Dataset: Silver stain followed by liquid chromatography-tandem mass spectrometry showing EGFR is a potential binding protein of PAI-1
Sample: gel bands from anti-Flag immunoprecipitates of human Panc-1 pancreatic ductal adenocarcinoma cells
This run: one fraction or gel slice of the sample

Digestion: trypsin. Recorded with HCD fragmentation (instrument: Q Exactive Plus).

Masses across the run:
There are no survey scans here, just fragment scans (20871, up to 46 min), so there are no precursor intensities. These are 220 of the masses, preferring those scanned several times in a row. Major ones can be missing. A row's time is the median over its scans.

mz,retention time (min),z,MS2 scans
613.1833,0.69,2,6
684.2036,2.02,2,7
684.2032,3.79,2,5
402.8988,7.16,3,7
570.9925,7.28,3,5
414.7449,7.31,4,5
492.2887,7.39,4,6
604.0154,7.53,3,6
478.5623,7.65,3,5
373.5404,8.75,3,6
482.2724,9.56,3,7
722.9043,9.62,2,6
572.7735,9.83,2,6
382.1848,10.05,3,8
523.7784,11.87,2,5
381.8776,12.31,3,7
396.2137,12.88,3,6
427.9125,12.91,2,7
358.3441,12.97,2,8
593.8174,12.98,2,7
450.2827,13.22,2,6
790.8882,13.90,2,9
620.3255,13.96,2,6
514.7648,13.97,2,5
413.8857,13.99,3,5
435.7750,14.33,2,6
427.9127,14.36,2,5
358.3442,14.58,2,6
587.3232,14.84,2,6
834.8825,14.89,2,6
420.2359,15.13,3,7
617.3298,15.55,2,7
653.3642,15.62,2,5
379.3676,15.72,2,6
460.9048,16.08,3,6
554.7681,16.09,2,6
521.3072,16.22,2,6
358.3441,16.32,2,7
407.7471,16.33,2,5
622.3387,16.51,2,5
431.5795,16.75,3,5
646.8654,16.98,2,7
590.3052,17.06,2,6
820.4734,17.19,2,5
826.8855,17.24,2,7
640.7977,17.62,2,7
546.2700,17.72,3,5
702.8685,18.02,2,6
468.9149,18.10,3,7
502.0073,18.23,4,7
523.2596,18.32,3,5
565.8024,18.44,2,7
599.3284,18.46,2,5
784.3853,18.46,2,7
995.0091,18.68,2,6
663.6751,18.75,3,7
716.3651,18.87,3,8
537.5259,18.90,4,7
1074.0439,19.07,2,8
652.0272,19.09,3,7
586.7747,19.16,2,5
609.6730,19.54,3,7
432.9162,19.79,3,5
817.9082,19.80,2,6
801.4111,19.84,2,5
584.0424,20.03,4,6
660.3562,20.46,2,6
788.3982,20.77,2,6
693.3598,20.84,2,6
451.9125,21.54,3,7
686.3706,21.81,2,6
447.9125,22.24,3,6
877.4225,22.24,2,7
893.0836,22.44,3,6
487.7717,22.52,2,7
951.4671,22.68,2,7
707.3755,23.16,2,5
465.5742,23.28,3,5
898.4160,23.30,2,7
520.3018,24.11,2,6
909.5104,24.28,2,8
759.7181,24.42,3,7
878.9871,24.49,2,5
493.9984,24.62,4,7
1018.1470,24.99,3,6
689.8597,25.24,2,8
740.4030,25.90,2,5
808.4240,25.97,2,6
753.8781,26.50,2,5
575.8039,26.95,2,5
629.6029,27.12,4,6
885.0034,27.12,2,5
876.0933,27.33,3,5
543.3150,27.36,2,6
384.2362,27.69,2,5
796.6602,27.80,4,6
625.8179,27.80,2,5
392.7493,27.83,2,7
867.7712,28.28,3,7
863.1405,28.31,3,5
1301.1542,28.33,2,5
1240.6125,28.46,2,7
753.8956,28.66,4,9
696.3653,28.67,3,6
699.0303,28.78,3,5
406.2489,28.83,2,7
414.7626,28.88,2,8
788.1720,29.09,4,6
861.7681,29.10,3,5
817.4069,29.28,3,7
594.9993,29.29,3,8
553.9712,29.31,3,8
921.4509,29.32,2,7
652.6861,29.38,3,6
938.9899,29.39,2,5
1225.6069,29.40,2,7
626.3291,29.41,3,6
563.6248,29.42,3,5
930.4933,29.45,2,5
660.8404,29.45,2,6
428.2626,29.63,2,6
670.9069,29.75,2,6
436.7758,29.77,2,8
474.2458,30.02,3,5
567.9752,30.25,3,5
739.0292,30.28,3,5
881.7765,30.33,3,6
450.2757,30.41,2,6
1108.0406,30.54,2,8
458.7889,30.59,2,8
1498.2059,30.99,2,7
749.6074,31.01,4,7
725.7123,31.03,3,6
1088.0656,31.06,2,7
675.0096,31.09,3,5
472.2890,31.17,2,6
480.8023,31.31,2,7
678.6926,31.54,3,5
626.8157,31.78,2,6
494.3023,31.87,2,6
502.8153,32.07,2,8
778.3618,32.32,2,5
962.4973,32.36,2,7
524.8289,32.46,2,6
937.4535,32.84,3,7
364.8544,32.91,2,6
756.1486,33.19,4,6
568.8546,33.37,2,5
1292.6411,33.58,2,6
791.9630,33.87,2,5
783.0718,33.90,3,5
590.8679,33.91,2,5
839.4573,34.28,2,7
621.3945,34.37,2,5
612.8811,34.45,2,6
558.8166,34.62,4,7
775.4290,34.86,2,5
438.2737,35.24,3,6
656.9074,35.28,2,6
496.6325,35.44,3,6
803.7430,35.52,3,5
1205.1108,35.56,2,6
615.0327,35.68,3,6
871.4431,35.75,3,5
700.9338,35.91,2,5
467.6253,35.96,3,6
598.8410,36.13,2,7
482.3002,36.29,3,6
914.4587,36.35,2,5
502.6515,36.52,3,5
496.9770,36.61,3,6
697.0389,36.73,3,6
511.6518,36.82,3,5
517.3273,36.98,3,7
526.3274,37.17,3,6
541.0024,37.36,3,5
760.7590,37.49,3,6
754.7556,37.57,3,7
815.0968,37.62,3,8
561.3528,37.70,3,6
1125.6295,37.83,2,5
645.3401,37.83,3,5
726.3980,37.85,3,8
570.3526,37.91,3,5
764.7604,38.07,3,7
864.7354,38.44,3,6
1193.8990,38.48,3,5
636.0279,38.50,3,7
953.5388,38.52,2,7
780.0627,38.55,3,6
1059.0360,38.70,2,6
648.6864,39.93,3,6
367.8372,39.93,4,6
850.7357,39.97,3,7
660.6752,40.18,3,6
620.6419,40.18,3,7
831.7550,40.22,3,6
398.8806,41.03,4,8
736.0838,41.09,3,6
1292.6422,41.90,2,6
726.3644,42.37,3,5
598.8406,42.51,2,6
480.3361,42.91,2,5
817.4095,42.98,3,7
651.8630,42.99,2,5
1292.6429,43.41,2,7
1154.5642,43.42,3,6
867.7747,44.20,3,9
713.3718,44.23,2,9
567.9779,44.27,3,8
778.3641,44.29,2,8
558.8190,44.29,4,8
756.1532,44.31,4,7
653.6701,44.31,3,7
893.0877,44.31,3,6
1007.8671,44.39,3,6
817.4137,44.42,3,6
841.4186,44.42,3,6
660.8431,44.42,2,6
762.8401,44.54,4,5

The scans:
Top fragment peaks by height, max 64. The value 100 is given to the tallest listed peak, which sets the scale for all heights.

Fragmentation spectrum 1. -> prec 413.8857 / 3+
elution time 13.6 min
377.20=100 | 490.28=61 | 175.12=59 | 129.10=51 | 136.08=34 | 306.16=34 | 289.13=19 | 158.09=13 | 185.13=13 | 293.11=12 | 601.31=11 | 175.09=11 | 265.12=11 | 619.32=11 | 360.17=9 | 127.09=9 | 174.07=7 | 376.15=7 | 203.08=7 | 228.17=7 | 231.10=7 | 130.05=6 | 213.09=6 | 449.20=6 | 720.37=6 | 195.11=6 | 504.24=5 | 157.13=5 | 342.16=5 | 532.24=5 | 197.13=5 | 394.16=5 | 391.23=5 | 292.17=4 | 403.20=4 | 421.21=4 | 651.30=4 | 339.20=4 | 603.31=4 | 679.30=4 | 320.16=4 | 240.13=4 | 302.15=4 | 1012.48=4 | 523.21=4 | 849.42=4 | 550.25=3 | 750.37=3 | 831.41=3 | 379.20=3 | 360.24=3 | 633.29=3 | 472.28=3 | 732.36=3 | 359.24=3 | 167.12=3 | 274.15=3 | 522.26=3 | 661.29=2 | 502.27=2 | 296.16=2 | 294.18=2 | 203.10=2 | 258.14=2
Candidates:
  VKYETELAMR - 98%
Protein: Keratin, type I cytoskeletal 18 (KRT18, P05783) (or a close relative)
Assigned peaks:
  377.20 y3
  490.28 y4
  175.12 y1
  136.08 imm(Y)
  306.16 y2
  289.13 y2-17
  158.09 y1-17
  185.13 internal LA
  293.11 internal YE
  601.31 y5-18
  175.09 internal AM-28
  265.12 internal YE-28
  619.32 y5
  360.17 y3-17
  376.15 internal YET-18
  203.08 internal AM
  228.17 b2
  231.10 internal ET
  213.09 internal ET-18
  720.37 y6
  157.13 internal LA-28
  394.16 internal YET
  391.23 b3
  292.17 internal KY
  403.20 internal KYE-18
  421.21 internal KYE
  603.31 b5-18
  1012.48 y8
  523.21 internal YETE
  849.42 y7
  750.37 b6
  831.41 y7-18
  732.36 b6-18
  522.26 internal KYET
  502.27 b4-18
  203.10 internal ET-28

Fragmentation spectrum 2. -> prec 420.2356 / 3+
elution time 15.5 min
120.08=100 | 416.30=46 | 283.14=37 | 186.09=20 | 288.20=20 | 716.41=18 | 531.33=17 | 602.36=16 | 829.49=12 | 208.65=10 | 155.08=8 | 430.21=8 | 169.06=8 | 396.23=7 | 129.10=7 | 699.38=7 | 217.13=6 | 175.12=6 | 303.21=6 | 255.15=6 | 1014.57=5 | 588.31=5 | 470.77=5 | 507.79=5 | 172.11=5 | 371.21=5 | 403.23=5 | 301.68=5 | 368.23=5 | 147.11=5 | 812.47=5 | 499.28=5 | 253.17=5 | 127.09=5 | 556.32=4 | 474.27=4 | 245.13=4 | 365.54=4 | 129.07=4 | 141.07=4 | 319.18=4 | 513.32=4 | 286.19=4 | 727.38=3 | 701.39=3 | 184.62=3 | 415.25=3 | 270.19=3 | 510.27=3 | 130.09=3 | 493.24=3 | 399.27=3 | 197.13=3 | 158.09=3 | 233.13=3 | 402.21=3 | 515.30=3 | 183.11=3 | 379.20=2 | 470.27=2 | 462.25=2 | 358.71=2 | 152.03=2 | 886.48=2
Candidates:
  FPGQLNADLRK - 99%
Protein: Tubulin beta chain (TUBB, P07437) (or a close relative)
Assigned peaks:
  120.08 imm(F)
  416.30 y3
  283.14 internal PGQ
  186.09 internal GQ
  716.41 y6
  531.33 y4
  602.36 y5
  829.49 y7
  208.65 y3(2+)
  155.08 internal PG
  430.21 b4
  396.23 internal PGQL
  129.10 y1-18
  699.38 y6-17
  217.13 a2
  303.21 y2
  1014.57 y9
  470.77 y8-17(2+)
  507.79 y9(2+)
  371.21 y10(3+)
  301.68 y5(2+)
  147.11 y1
  812.47 y7-17
  499.28 y9-17(2+)
  127.09 internal PG-28
  556.32 y10(2+)
  245.13 b2
  513.32 y4-18
  286.19 y2-17
  415.25 y7(2+)
  270.19 internal LR
  510.27 internal PGQLN
  130.09 y1-17
  399.27 y3-17
  158.09 internal GQ-28
  402.21 a4
  470.27 y8-18(2+)
  358.71 y6(2+)

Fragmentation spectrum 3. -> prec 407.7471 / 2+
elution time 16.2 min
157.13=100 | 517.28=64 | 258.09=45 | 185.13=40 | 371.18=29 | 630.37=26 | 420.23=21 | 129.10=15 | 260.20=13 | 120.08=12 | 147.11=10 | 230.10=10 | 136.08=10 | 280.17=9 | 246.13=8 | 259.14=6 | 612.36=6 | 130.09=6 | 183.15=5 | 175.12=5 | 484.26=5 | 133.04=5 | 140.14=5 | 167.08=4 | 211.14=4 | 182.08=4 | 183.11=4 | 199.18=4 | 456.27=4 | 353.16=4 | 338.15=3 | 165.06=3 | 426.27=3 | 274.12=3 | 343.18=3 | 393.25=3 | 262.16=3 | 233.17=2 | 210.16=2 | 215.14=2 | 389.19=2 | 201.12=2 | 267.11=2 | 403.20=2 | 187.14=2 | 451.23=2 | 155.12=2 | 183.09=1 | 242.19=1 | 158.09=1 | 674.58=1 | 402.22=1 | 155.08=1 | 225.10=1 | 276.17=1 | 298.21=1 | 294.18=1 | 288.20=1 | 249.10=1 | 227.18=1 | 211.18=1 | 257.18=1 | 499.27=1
Candidates:
  AILPC(cam)IK - 50%
  AIIPC(cam)IK - 50%
The I/L forms fit the peaks equally well.
Protein: Eukaryotic initiation factor 4A-I (EIF4A1, P60842) (or a close relative)
Assigned peaks (first sequence):
  157.13 a2
  517.28 y4
  258.09 internal PC(cam)
  185.13 b2
  371.18 internal LPC(cam)
  630.37 y5
  420.23 y3
  129.10 y1-18
  260.20 y2
  147.11 y1
  230.10 internal PC(cam)-28
  246.13 internal C(cam)I-28
  259.14 y4(2+)
  130.09 y1-17
  183.15 internal LP-28
  484.26 internal ILPC(cam)
  133.04 imm(C(cam))
  211.14 internal LP
  199.18 internal IL-28
  274.12 internal C(cam)I
  403.20 y3-17
  242.19 y2-18
  402.22 y3-18
  298.21 b3
  227.18 internal IL
  499.27 y4-18

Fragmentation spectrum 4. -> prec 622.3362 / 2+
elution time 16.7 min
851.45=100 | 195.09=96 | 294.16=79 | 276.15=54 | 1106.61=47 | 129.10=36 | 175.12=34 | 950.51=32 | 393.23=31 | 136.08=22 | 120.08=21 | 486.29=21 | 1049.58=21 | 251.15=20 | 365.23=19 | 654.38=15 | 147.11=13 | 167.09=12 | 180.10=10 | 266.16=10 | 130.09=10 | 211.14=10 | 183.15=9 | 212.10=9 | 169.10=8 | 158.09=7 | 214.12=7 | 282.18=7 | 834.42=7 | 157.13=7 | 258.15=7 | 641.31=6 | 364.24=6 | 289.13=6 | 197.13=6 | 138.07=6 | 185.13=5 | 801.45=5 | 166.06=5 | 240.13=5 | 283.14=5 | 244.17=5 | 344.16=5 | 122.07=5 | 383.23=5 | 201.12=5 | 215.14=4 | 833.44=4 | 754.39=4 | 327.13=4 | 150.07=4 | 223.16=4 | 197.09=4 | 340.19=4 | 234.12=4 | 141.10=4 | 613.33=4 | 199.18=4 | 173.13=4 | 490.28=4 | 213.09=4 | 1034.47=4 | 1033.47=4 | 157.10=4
Candidates:
  HGVVPLATYMR - 99%
Protein: Large ribosomal subunit protein eL21 (RPL21, P46778)
Assigned peaks:
  851.45 y7
  195.09 b2
  294.16 b3
  276.15 b3-18
  1106.61 y10
  129.10 internal GV-28
  175.12 y1
  950.51 y8
  393.23 b4
  136.08 imm(Y)
  1049.58 y9
  365.23 a4
  167.09 a2
  266.16 a3
  211.14 internal PL
  183.15 internal PL-28
  158.09 y1-17
  282.18 internal PLA
  834.42 y7-17
  157.13 internal LA-28
  641.31 y5
  289.13 y2-17
  197.13 internal VP
  185.13 internal LA
  383.23 internal PLAT
  833.44 y7-18
  754.39 y6
  613.33 precursor-18(2+)
  490.28 b5
  157.10 internal GV

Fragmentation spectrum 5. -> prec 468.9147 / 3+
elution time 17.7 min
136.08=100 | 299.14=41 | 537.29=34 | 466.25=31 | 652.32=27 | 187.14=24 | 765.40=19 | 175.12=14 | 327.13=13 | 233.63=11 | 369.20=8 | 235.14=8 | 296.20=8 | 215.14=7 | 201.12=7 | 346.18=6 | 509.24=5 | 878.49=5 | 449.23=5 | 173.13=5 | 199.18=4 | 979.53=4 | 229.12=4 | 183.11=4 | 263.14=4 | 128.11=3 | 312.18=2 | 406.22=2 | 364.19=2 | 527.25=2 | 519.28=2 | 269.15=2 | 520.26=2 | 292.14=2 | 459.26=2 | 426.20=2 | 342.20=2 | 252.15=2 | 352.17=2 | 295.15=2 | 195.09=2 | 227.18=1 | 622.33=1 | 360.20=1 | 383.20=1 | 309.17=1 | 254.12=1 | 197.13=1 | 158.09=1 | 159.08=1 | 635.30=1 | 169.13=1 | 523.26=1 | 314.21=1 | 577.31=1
Candidates:
  YYVTIIDAPGHR - 99%
Protein: Elongation factor 1-alpha 1 (EEF1A1, P68104) (or a close relative)
Assigned peaks:
  136.08 imm(Y)
  299.14 a2
  537.29 y5
  466.25 y4
  652.32 y6
  187.14 internal TI-28
  765.40 y7
  175.12 y1
  327.13 b2
  233.63 y4(2+)
  369.20 y3
  235.14 internal YV-28
  296.20 internal VTI-18
  215.14 internal TI
  201.12 internal VT
  346.18 internal YVT-18
  509.24 b4-18
  878.49 y8
  449.23 y4-17
  173.13 internal VT-28
  199.18 internal II-28
  979.53 y9
  229.12 internal ID
  183.11 internal VT-18
  263.14 internal YV
  312.18 y2
  364.19 internal YVT
  527.25 b4
  269.15 y5(2+)
  520.26 y5-17
  292.14 internal PGH
  426.20 b3
  342.20 internal IID
  352.17 y3-17
  295.15 y2-17
  195.09 internal GH
  227.18 internal II
  383.20 y7(2+)
  197.13 internal TI-18
  158.09 y1-17
  314.21 internal VTI

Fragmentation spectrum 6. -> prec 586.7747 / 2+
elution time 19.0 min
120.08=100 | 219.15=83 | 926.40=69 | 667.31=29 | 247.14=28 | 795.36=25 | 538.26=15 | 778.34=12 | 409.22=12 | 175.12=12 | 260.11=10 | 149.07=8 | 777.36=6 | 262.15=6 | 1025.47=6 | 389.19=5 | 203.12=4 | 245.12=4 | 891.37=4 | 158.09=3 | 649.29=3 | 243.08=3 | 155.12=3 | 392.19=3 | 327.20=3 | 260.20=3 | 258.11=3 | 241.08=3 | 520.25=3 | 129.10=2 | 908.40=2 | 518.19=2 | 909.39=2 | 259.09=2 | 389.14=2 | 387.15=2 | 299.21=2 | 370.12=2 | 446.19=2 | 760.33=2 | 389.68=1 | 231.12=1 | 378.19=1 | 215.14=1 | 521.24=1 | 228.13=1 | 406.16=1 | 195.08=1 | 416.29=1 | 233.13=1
Candidates:
  FVMQEEFSR - 99%
Protein: Protein disulfide-isomerase A3 (PDIA3, P30101)
Assigned peaks:
  120.08 imm(F)
  219.15 a2
  926.40 y7
  667.31 y5
  247.14 b2
  795.36 y6
  538.26 y4
  778.34 y6-17
  409.22 y3
  175.12 y1
  260.11 internal MQ
  777.36 y6-18
  262.15 y2
  1025.47 y8
  203.12 internal VM-28
  245.12 y2-17
  158.09 y1-17
  649.29 y5-18
  392.19 y3-17
  258.11 internal QE
  241.08 internal EE-18
  520.25 y4-18
  908.40 y7-18
  518.19 internal MQEE
  909.39 y7-17
  259.09 internal EE
  387.15 internal QEE
  231.12 internal VM
  378.19 b3
  521.24 y4-17
  406.16 internal EEF

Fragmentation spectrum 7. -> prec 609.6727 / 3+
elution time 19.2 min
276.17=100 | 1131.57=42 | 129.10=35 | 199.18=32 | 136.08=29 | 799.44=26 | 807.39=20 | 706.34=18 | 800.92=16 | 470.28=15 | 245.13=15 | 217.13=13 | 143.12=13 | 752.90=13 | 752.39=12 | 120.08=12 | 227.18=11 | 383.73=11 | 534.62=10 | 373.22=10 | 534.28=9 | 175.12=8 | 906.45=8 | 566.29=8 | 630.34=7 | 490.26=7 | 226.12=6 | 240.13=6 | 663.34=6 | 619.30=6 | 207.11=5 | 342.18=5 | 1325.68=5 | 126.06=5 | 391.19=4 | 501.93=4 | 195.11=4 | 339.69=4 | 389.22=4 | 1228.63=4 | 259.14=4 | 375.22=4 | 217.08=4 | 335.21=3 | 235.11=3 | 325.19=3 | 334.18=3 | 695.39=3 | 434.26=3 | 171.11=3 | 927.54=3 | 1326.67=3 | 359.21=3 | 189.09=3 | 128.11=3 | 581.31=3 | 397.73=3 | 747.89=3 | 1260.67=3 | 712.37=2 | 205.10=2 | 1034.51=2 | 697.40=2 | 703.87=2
Candidates:
  LLPPFKPQVTSEVDTR - 99%
Protein: RAC-beta serine/threonine-protein kinase (AKT2, P31751)
Assigned peaks:
  276.17 y2
  1131.57 y10
  199.18 a2
  807.39 y7
  706.34 y6
  800.92 y14(2+)
  470.28 internal PPFK
  245.13 internal PF
  217.13 internal PF-28
  752.90 y13(2+) M+1
  752.39 y13(2+)
  120.08 imm(F)
  227.18 b2
  534.62 y14(3+) M+1
  373.22 internal PFK
  534.28 y14(3+)
  175.12 y1
  906.45 y8
  566.29 y10(2+)
  630.34 y11(2+)
  490.26 y4
  226.12 internal PQ
  619.30 y5
  342.18 internal PPF
  391.19 y3
  501.93 y13(3+)
  195.11 internal PP
  259.14 y2-17
  217.08 internal SE
  325.19 internal PQV
  695.39 internal PPFKPQ
  189.09 internal TS
  1034.51 y9
  697.40 internal PFKPQV
  703.87 y12(2+)
Apparently also in the isolation window: GIYAYGFEKPSAIQQR/3 at m/z 609.99, with b2 171.11, b3 334.18, y7 799.44, y8 927.54, y11 1260.67

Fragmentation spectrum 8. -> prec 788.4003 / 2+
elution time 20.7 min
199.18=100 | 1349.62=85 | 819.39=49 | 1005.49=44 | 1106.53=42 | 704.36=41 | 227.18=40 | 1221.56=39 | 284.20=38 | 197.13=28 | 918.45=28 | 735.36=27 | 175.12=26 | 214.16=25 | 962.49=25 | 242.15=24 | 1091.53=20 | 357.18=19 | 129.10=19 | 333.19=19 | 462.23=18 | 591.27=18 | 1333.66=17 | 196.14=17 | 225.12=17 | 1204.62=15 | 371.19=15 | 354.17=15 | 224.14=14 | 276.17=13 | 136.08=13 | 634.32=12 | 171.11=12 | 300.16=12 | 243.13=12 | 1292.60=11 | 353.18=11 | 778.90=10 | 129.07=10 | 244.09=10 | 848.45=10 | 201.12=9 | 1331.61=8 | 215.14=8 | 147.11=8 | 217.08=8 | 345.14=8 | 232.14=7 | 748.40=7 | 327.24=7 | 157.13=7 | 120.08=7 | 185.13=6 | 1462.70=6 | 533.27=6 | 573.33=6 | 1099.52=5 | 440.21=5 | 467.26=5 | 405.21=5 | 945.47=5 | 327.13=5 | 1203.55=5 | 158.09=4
Candidates:
  ILGADTSVDLEETGR - 99%
Protein: ATP synthase F(1) complex subunit alpha, mitochondrial (ATP5F1A, P25705)
Assigned peaks:
  199.18 a2
  1349.62 y13
  819.39 y7
  1005.49 y9
  1106.53 y10
  704.36 y6
  227.18 b2
  1221.56 y11
  284.20 b3
  918.45 y8
  175.12 y1
  242.15 internal LGA
  357.18 internal LGAD
  333.19 y3
  462.23 y4
  591.27 y5
  225.12 internal LE-18
  171.11 internal LG
  243.13 internal LE
  1292.60 y12
  129.07 internal GA
  244.09 internal GAD
  1331.61 y13-18
  215.14 internal LE-28
  217.08 internal DT
  345.14 internal GADT
  232.14 y2
  1462.70 y14
  1203.55 y11-18
  158.09 y1-17

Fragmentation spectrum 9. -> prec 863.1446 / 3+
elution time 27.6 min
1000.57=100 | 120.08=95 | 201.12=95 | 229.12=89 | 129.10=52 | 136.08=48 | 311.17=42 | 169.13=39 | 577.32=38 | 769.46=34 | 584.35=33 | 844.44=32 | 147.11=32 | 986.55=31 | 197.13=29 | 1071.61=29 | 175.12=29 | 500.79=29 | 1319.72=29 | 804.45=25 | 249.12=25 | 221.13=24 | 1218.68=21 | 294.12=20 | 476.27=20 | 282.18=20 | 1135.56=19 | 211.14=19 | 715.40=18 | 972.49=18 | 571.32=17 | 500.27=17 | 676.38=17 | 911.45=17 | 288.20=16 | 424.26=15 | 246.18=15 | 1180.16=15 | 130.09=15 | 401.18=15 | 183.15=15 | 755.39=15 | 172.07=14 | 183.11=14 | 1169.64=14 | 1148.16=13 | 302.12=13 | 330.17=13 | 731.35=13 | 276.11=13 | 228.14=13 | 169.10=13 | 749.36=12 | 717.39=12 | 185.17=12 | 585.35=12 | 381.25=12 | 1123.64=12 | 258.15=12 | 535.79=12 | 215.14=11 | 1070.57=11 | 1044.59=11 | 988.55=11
Candidates:
  VETGILRPGM(ox)VVTFAPVNITTEVK - 98%
Protein: Elongation factor 1-alpha 2 (EEF1A2, Q05639)
Assigned peaks:
  1000.57 y9
  120.08 imm(F)
  201.12 a2
  229.12 b2
  129.10 y1-18
  311.17 internal PVN
  169.13 internal PV-28
  577.32 y5
  769.46 b7
  147.11 y1
  197.13 internal PV
  1071.61 y10
  500.79 y9(2+)
  1319.72 y12
  804.45 y7
  249.12 internal TF
  221.13 internal TF-28
  1218.68 y11
  476.27 y4
  500.27 b5
  676.38 b13-18(2+)
  424.26 internal PVNI
  246.18 y2
  1180.16 y22(2+)
  130.09 y1-17
  401.18 internal PGM(ox)V
  1169.64 b11
  1148.16 y22-64(2+)
  302.12 internal PGM(ox)
  330.17 b3
  228.14 internal NI
  169.10 internal AP
  535.79 b10(2+)
  215.14 internal IT
  1070.57 b10
  1044.59 y19(2+)

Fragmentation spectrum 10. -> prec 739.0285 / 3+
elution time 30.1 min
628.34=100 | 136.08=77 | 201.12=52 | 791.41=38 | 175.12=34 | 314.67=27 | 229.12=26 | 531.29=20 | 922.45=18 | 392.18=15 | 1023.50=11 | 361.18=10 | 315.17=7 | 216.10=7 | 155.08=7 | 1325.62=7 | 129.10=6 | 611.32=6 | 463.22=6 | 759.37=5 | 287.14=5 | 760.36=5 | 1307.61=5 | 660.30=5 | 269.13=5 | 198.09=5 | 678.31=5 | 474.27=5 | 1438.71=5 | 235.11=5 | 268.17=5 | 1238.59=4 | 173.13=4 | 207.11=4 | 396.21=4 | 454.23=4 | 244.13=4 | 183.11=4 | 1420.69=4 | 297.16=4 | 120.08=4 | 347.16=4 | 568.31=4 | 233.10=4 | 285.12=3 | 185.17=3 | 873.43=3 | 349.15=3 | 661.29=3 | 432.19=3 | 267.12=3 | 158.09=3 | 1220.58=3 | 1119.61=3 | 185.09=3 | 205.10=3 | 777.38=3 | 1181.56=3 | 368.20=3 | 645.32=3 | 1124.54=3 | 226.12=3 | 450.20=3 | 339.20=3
Candidates:
  DLYANTVLSGGTTMYPGIADR - 99%
Protein: Actin, cytoplasmic 2 (ACTG1, P63261) (or a close relative)
Assigned peaks:
  628.34 y6
  136.08 imm(Y)
  201.12 a2
  791.41 y7
  175.12 y1
  314.67 y6(2+)
  229.12 b2
  531.29 y5
  922.45 y8
  392.18 b3
  1023.50 y9
  361.18 y3
  216.10 internal NT
  155.08 internal PG
  1325.62 y13
  611.32 y6-17
  463.22 b4
  759.37 b7-18
  287.14 internal ANT
  760.36 b7-17
  1307.61 y13-18
  660.30 b6-18
  269.13 internal ANT-18
  198.09 internal NT-18
  678.31 b6
  474.27 y4
  1438.71 y14
  235.11 internal YA
  268.17 internal PGI
  1238.59 y12
  207.11 internal YA-28
  396.21 y7(2+)
  454.23 internal PGIAD
  1420.69 y14-18
  233.10 internal TM
  349.15 internal YAN
  158.09 y1-17
  1220.58 y12-18
  205.10 internal TM-28
  777.38 b7
  1181.56 y11
  1124.54 y10
  450.20 internal YANT
  339.20 internal PGIA

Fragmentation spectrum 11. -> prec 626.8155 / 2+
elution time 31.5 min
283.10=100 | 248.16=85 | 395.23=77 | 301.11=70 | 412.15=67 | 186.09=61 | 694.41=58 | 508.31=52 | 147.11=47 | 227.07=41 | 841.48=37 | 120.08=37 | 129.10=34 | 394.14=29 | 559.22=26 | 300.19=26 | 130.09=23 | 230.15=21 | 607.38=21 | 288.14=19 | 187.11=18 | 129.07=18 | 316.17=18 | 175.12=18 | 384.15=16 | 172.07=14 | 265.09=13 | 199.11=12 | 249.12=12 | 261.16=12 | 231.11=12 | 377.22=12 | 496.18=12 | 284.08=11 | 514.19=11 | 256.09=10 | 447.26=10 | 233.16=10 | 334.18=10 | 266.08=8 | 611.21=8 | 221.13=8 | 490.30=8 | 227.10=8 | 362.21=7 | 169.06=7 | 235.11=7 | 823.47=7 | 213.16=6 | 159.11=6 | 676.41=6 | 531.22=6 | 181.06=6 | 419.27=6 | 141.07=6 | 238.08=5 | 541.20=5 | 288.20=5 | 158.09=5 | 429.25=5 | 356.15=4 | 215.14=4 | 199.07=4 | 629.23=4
Candidates:
  (pyro)-QDGQFSVLFTK - 99%
Protein: Alpha-2-HS-glycoprotein (AHSG, P12763, Bos taurus), a common contaminant
Assigned peaks:
  248.16 y2
  395.23 y3
  301.11 internal DGQ
  412.15 b4
  186.09 internal GQ
  694.41 y6
  508.31 y4
  147.11 y1
  227.07 b2
  841.48 y7
  120.08 imm(F)
  129.10 y1-18
  394.14 b4-18
  559.22 b5
  300.19 internal SVL
  130.09 y1-17
  230.15 y2-18
  607.38 y5
  187.11 internal SV
  316.17 internal FSV-18
  384.15 a4
  249.12 internal FT
  261.16 internal LF
  231.11 internal FT-18
  377.22 y3-18
  256.09 a3
  447.26 internal FSVL
  233.16 internal LF-28
  334.18 internal FSV
  266.08 b3-18
  221.13 internal FT-28
  490.30 y4-18
  362.21 internal LFT
  235.11 internal FS
  823.47 y7-18
  213.16 internal VL
  159.11 internal SV-28
  676.41 y6-18
  531.22 a5
  541.20 b5-18
  158.09 internal GQ-28
  199.07 a2

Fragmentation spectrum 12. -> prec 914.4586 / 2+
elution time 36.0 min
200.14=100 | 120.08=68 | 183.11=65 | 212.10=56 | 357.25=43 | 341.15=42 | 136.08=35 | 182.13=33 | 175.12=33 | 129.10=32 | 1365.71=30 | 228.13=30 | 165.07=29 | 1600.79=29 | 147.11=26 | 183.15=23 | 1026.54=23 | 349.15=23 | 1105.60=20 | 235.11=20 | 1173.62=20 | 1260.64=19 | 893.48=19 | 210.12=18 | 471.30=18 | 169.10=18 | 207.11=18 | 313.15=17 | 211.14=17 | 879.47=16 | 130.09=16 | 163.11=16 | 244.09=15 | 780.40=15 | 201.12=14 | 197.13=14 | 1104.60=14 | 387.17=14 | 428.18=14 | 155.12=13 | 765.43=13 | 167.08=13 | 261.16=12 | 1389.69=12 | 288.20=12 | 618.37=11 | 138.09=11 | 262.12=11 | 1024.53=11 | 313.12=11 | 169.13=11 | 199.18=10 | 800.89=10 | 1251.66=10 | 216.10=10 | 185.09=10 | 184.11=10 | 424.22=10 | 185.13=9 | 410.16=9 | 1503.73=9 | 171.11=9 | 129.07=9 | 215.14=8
Candidates:
  QVPNESFFNFFNPLK - 99%
Protein: Nucleosome assembly protein 1-like 4 (NAP1L4, Q99733)
Assigned peaks:
  200.14 a2
  120.08 imm(F)
  357.25 y3
  341.15 internal PNE
  129.10 y1-18
  228.13 b2
  1600.79 y13
  147.11 y1
  1026.54 y8
  1173.62 y9
  1260.64 y10
  210.12 b2-18
  471.30 y4
  879.47 y7
  130.09 y1-17
  428.18 internal PNES
  765.43 y6
  1389.69 y11
  618.37 y5
  800.89 y13(2+)
  1503.73 y12
Apparently also in the isolation window: SFNLPMLMLGGGGYTIR/2 at m/z 913.97, with y1 175.12, b2 235.11, y2 288.20, b3 349.15, y8 780.40, y9 893.48, y10 1024.53, y13 1365.71

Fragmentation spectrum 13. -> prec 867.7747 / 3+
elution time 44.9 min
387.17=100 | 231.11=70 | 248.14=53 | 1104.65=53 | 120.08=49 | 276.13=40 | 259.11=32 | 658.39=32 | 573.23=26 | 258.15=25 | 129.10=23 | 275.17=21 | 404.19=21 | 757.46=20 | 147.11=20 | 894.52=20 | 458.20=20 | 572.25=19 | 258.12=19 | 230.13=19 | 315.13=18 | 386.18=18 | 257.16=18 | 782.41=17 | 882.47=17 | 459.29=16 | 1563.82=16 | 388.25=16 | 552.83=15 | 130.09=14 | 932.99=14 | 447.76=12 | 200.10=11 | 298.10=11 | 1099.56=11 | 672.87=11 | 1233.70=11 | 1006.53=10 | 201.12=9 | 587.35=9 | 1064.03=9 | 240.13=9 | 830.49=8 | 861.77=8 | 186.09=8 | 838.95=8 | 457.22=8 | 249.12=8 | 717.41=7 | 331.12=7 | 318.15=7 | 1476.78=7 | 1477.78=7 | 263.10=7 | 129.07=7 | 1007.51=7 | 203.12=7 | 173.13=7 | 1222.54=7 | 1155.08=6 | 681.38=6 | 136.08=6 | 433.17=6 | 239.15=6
Candidates:
  QFQADFTSLSDQEPLHVAQALQK - 99%
Protein: Plasminogen activator inhibitor 1 (SERPINE1, P05121)
Assigned peaks:
  387.17 b3-17
  231.11 internal FT-18
  248.14 a2
  1104.65 y10
  120.08 imm(F)
  276.13 b2
  259.11 b2-17
  658.39 y6
  573.23 b5-17
  258.15 y2-17
  129.10 y1-18
  275.17 y2
  404.19 b3
  757.46 y7
  147.11 y1
  894.52 y8
  458.20 b4-17
  572.25 b5-18
  258.12 b2-18
  315.13 internal QAD
  386.18 b3-18
  257.16 y2-18
  782.41 y14(2+)
  882.47 y16(2+)
  459.29 y4
  1563.82 y14
  388.25 y3
  552.83 y10(2+)
  130.09 y1-17
  932.99 y17(2+)
  447.76 y8(2+)
  200.10 internal QA
  1099.56 y20(2+)
  672.87 y12-17(2+)
  1233.70 y11
  1006.53 y18(2+)
  201.12 internal SL
  587.35 y5
  1064.03 y19(2+)
  861.77 precursor-18(3+)
  838.95 y15(2+)
  457.22 b4-18
  249.12 internal FT
  331.12 internal SDQ
  1476.78 y13
  1477.78 y13 M+1
  263.10 internal DF
  173.13 internal SL-28
  1222.54 b11-18
  681.38 y12(2+)

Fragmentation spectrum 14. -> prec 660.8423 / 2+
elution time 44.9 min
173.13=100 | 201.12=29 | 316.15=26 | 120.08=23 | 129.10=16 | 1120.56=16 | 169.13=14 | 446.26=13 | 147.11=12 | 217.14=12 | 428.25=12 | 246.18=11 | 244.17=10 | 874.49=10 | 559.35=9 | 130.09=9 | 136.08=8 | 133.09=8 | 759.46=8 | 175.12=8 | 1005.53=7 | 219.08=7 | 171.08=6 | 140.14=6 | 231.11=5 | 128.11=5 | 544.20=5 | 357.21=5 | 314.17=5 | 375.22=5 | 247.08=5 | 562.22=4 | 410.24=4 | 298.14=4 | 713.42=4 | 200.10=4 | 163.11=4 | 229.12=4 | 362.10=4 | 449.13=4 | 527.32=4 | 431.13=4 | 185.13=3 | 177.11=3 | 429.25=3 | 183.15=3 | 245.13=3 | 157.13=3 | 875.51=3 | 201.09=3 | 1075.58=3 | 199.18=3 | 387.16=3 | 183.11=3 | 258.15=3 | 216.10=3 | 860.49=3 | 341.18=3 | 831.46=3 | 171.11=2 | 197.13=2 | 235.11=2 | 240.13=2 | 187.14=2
Candidates:
  SLDMDSIIAEVK - 99%
Protein: Keratin, type II cytoskeletal 8 (KRT8, P05787) (or a close relative)
Assigned peaks:
  173.13 a2
  201.12 b2
  316.15 b3
  129.10 y1-18
  1120.56 y10
  446.26 y4
  147.11 y1
  428.25 y4-18
  246.18 y2
  874.49 y8
  559.35 y5
  130.09 y1-17
  759.46 y7
  1005.53 y9
  219.08 internal DM-28
  544.20 b5-18
  357.21 y3-18
  314.17 internal IAE
  375.22 y3
  247.08 internal DM
  562.22 b5
  298.14 b3-18
  229.12 internal LD
  362.10 internal DMD
  449.13 internal DMDS
  185.13 internal IA
  157.13 internal IA-28
  201.09 internal AE
  183.11 b2-18

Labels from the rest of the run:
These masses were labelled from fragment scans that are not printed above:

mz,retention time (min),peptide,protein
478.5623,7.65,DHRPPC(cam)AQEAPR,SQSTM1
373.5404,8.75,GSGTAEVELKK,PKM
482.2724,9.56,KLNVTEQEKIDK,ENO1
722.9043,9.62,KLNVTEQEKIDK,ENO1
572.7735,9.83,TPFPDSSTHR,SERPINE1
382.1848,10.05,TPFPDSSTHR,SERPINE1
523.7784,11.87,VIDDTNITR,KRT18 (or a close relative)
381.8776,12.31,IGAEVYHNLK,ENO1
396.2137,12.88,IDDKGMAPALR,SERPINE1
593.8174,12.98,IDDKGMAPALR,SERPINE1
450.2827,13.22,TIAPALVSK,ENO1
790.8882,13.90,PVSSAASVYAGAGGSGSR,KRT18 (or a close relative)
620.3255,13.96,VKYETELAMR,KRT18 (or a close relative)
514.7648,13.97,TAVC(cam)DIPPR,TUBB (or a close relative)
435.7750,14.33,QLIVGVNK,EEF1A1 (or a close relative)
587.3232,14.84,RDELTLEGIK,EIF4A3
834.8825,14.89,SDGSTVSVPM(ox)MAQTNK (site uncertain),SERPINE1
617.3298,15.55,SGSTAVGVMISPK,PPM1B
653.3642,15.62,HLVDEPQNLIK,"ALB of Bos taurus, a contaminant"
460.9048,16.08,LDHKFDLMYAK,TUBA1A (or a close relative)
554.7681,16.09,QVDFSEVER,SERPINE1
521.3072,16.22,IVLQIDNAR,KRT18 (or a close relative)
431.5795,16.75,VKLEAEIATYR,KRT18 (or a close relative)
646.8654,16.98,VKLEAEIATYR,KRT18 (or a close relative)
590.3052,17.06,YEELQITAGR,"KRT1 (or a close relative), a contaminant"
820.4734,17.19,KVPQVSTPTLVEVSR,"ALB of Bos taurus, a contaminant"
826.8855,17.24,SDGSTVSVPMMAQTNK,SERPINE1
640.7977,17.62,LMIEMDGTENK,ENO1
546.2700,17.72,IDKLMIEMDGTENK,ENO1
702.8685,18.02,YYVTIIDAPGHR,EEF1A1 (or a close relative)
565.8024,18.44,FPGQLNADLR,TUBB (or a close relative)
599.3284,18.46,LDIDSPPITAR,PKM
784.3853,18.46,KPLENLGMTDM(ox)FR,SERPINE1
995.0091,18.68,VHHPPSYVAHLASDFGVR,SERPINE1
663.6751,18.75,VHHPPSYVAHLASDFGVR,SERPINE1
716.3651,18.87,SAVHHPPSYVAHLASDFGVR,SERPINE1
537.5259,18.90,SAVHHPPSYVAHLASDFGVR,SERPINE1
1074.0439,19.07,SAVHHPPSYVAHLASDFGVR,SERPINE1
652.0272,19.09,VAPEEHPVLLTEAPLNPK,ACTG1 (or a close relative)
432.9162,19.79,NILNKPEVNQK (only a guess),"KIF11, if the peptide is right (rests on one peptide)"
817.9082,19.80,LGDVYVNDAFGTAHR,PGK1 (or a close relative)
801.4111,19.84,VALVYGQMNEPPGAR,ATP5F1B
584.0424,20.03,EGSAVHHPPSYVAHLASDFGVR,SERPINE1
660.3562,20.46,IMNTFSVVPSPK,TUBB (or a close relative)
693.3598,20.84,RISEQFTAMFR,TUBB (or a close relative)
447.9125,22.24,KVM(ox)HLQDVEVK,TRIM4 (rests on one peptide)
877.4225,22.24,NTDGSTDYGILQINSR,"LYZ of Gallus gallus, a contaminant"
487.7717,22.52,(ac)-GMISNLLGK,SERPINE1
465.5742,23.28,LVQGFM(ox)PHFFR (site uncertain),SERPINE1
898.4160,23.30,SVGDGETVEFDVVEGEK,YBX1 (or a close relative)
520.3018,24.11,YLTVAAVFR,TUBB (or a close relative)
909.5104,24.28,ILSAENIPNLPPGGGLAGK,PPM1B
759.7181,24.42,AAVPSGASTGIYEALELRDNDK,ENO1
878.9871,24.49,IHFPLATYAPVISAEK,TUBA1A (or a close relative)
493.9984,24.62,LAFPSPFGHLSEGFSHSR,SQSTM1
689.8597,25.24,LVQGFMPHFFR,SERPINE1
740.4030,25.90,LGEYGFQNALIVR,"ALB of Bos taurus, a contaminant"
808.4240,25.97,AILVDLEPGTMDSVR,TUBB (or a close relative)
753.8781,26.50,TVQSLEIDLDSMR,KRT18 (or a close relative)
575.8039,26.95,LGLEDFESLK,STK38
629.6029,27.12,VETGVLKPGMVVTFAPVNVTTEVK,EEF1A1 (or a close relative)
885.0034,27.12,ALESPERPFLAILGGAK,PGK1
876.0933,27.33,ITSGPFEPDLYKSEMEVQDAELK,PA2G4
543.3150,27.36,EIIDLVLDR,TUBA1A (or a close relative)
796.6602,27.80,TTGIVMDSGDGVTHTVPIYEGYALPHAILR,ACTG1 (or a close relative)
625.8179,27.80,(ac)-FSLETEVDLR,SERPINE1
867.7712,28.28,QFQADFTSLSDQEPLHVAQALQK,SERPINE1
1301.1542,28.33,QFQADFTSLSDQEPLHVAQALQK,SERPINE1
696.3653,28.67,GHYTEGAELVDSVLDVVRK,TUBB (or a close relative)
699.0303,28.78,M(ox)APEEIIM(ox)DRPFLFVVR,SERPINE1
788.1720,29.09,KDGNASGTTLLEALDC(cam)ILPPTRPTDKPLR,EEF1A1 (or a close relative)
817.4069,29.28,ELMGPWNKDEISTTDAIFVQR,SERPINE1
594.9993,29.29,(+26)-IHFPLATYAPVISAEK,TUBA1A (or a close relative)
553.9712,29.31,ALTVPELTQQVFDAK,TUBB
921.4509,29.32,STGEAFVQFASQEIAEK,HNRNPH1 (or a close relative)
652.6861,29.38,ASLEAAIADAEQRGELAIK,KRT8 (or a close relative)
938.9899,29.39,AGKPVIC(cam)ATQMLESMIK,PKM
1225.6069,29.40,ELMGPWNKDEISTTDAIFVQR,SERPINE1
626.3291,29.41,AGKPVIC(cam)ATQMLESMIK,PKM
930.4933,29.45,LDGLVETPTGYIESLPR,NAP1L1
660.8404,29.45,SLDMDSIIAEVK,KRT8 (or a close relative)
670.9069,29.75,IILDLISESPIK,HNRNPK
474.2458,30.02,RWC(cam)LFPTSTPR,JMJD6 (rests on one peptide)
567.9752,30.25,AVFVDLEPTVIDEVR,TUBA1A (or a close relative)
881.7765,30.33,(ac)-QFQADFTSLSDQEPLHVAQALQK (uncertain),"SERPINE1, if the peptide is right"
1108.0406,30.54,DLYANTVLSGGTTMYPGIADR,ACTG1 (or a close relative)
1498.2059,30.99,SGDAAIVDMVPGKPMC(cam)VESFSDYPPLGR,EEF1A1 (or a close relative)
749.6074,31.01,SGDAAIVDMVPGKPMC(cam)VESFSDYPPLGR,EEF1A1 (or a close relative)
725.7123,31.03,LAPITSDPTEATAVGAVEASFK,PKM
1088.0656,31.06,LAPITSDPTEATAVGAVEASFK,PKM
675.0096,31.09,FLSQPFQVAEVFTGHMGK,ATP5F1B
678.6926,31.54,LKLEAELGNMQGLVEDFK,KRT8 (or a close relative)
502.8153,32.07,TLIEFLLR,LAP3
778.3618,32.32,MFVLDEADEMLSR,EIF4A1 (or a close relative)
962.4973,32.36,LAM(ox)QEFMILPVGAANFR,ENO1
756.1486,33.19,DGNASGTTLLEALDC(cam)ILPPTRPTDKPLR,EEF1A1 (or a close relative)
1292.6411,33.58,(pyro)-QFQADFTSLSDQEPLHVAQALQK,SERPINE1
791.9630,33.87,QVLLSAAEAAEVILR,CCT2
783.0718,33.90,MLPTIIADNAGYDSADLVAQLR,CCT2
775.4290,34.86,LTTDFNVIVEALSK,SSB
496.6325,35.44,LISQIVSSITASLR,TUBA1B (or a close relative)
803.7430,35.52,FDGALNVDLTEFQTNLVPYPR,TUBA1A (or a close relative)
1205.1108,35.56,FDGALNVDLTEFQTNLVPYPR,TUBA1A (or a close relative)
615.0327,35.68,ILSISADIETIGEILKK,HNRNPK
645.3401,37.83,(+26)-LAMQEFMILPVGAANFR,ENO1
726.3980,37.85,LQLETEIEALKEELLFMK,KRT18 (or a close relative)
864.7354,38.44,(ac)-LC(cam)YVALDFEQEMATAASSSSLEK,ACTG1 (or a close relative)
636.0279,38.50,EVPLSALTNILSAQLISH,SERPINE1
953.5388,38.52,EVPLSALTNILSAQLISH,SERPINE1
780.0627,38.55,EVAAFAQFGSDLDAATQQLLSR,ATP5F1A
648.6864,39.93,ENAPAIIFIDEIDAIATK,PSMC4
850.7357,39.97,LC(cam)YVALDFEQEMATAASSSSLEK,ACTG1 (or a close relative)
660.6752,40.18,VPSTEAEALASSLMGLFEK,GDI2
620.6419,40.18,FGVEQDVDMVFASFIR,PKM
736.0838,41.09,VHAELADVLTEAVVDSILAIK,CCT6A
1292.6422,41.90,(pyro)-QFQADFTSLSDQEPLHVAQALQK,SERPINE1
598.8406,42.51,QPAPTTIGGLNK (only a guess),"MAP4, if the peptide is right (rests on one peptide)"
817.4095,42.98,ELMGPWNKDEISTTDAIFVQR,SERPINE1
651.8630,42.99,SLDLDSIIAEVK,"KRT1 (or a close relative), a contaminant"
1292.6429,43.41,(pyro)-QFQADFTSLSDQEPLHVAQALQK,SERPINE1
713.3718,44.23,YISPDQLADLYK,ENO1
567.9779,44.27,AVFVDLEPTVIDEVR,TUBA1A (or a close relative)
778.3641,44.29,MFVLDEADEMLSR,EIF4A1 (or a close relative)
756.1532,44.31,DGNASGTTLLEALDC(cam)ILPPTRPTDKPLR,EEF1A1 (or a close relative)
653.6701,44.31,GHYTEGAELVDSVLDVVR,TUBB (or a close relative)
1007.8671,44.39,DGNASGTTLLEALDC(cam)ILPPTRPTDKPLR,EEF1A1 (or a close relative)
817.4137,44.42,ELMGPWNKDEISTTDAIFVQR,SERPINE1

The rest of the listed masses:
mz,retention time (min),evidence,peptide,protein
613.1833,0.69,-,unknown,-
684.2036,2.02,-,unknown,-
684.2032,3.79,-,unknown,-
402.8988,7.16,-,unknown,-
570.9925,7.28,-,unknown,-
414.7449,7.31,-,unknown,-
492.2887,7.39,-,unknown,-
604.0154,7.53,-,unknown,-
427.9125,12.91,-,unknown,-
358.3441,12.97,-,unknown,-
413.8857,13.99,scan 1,VKYETELAMR,KRT18 (or a close relative)
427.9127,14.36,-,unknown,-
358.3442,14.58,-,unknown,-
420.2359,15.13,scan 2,FPGQLNADLRK,TUBB (or a close relative)
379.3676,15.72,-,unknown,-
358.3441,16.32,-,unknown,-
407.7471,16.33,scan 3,AILPC(cam)IK (I or L uncertain),EIF4A1 (or a close relative)
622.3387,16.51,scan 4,HGVVPLATYMR,RPL21
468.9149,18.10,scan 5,YYVTIIDAPGHR,EEF1A1 (or a close relative)
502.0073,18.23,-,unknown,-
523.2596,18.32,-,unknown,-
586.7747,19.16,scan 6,FVMQEEFSR,PDIA3
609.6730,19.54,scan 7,LLPPFKPQVTSEVDTR,AKT2
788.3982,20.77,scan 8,ILGADTSVDLEETGR,ATP5F1A
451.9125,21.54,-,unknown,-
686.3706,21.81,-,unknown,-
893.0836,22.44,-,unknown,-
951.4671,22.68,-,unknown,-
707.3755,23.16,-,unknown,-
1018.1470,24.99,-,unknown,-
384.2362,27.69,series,"probably a PEG-type polymer or detergent, in a series 44.026 Da apart in neutral mass",-
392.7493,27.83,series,"probably a PEG-type polymer or detergent, in a series 44.026 Da apart in neutral mass",-
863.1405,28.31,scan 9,VETGILRPGM(ox)VVTFAPVNITTEVK,EEF1A2
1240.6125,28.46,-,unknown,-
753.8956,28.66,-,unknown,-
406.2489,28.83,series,"probably a PEG-type polymer or detergent, in a series 44.026 Da apart in neutral mass",-
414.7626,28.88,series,"probably a PEG-type polymer or detergent, in a series 44.026 Da apart in neutral mass",-
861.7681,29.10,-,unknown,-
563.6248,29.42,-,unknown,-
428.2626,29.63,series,"probably a PEG-type polymer or detergent, in a series 44.026 Da apart in neutral mass",-
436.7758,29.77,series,"probably a PEG-type polymer or detergent, in a series 44.026 Da apart in neutral mass",-
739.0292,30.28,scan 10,DLYANTVLSGGTTMYPGIADR,ACTG1 (or a close relative)
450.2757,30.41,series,"probably a PEG-type polymer or detergent, in a series 44.026 Da apart in neutral mass",-
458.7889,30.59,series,"probably a PEG-type polymer or detergent, in a series 44.026 Da apart in neutral mass",-
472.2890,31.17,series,"probably a PEG-type polymer or detergent, in a series 44.026 Da apart in neutral mass",-
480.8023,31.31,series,"probably a PEG-type polymer or detergent, in a series 44.026 Da apart in neutral mass",-
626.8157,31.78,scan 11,(pyro)-QDGQFSVLFTK,"AHSG of Bos taurus, a contaminant"
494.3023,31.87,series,"probably a PEG-type polymer or detergent, in a series 44.026 Da apart in neutral mass",-
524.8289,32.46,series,"probably a PEG-type polymer or detergent, in a series 44.026 Da apart in neutral mass",-
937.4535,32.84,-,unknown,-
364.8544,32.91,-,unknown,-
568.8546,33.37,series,"probably a PEG-type polymer or detergent, in a series 44.026 Da apart in neutral mass",-
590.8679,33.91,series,"probably a PEG-type polymer or detergent, in a series 44.026 Da apart in neutral mass",-
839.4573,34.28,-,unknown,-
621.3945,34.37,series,"probably a PEG-type polymer or detergent, in a series 44.026 Da apart in neutral mass",-
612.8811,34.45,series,"probably a PEG-type polymer or detergent, in a series 44.026 Da apart in neutral mass",-
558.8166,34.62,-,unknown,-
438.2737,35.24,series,"probably a PEG-type polymer or detergent, in a series 44.026 Da apart in neutral mass",-
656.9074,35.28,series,"probably a PEG-type polymer or detergent, in a series 44.026 Da apart in neutral mass",-
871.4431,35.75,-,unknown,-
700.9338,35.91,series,"probably a PEG-type polymer or detergent, in a series 44.026 Da apart in neutral mass",-
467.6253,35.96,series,"probably a PEG-type polymer or detergent, in a series 44.026 Da apart in neutral mass",-
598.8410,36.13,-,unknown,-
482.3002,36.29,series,"probably a PEG-type polymer or detergent, in a series 44.026 Da apart in neutral mass",-
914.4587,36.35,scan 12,QVPNESFFNFFNPLK,NAP1L4
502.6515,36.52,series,"probably a PEG-type polymer or detergent, in a series 44.026 Da apart in neutral mass",-
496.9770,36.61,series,"probably a PEG-type polymer or detergent, in a series 44.026 Da apart in neutral mass",-
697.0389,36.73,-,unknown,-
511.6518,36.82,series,"probably a PEG-type polymer or detergent, in a series 44.026 Da apart in neutral mass",-
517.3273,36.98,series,"probably a PEG-type polymer or detergent, in a series 44.026 Da apart in neutral mass",-
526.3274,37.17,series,"probably a PEG-type polymer or detergent, in a series 44.026 Da apart in neutral mass",-
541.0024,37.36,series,"probably a PEG-type polymer or detergent, in a series 44.026 Da apart in neutral mass",-
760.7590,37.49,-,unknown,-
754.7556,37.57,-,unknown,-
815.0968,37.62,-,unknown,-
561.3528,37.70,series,"probably a PEG-type polymer or detergent, in a series 44.026 Da apart in neutral mass",-
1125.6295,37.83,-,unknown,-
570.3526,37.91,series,"probably a PEG-type polymer or detergent, in a series 44.026 Da apart in neutral mass",-
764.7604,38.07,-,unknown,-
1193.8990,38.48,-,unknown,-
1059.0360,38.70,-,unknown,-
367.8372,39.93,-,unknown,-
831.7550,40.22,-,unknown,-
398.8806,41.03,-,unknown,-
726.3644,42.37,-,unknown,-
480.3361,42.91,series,"probably a PEG-type polymer or detergent, in a series 44.026 Da apart in neutral mass",-
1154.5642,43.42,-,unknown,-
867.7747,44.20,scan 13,QFQADFTSLSDQEPLHVAQALQK,SERPINE1
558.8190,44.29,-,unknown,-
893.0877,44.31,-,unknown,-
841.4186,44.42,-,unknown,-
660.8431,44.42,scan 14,SLDMDSIIAEVK,KRT8 (or a close relative)
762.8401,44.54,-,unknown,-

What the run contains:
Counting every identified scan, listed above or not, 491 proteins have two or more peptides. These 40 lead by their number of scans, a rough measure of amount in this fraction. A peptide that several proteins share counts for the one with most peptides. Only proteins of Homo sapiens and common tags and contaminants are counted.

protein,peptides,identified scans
"Plasminogen activator inhibitor 1 (SERPINE1, P05121)",112,1071
"Alpha-enolase (ENO1, P06733)",60,762
"Elongation factor 1-alpha 1 (EEF1A1, P68104) (or a close relative)",73,743
"Tubulin beta chain (TUBB, P07437)",47,313
"Tubulin alpha-1A chain (TUBA1A, Q71U36) (or a close relative)",37,274
"Pyruvate kinase PKM (PKM, P14618)",48,267
"Albumin (ALB, P02769, Bos taurus), a common contaminant",53,254
"Keratin, type I cytoskeletal 18 (KRT18, P05783)",43,253
"Keratin, type II cytoskeletal 8 (KRT8, P05787)",43,226
"Actin, cytoplasmic 2 (ACTG1, P63261)",34,166
"ATP synthase F(1) complex subunit beta, mitochondrial (ATP5F1B, P06576)",31,147
"Eukaryotic initiation factor 4A-I (EIF4A1, P60842)",30,141
"Keratin, type II cytoskeletal 1 (KRT1, P04264), a common contaminant",42,116
"T-complex protein 1 subunit beta (CCT2, P78371)",37,112
"Alpha-2-HS-glycoprotein (AHSG, P12763, Bos taurus), a common contaminant",17,108
"T-complex protein 1 subunit epsilon (CCT5, P48643)",36,105
"Glucose-6-phosphate 1-dehydrogenase (G6PD, P11413)",40,104
"Protein phosphatase 1B (PPM1B, O75688)",23,99
"Rab GDP dissociation inhibitor beta (GDI2, P50395)",33,97
"T-complex protein 1 subunit zeta (CCT6A, P40227)",28,95
"T-complex protein 1 subunit theta (CCT8, P50990)",40,91
"Phosphoglycerate kinase 1 (PGK1, P00558)",31,86
"Elongation factor 1-gamma (EEF1G, P26641)",26,85
"ATP synthase F(1) complex subunit alpha, mitochondrial (ATP5F1A, P25705)",31,84
"Protein disulfide-isomerase A3 (PDIA3, P30101)",32,83
"Heterogeneous nuclear ribonucleoprotein K (HNRNPK, P61978)",23,82
"Proliferation-associated protein 2G4 (PA2G4, Q9UQ80)",27,81
"26S proteasome regulatory subunit 6B (PSMC4, P43686)",28,80
"Serine/threonine-protein kinase 38 (STK38, Q15208)",25,80
"T-complex protein 1 subunit delta (CCT4, P50991)",31,76
"T-complex protein 1 subunit eta (CCT7, Q99832)",31,74
"Cytosolic non-specific dipeptidase (CNDP2, Q96KP4)",21,74
"60 kDa heat shock protein, mitochondrial (HSPD1, P10809)",30,70
"RAC-beta serine/threonine-protein kinase (AKT2, P31751)",26,68
"T-complex protein 1 subunit gamma (CCT3, P49368)",27,65
"Y-box-binding protein 1 (YBX1, P67809)",16,63
"Fascin (FSCN1, Q16658)",24,61
"Glucose-6-phosphate isomerase (GPI, P06744)",21,60
"Reticulon-4 (RTN4, Q9NQC3)",10,60
"Protein disulfide-isomerase (P4HB, P07237)",28,58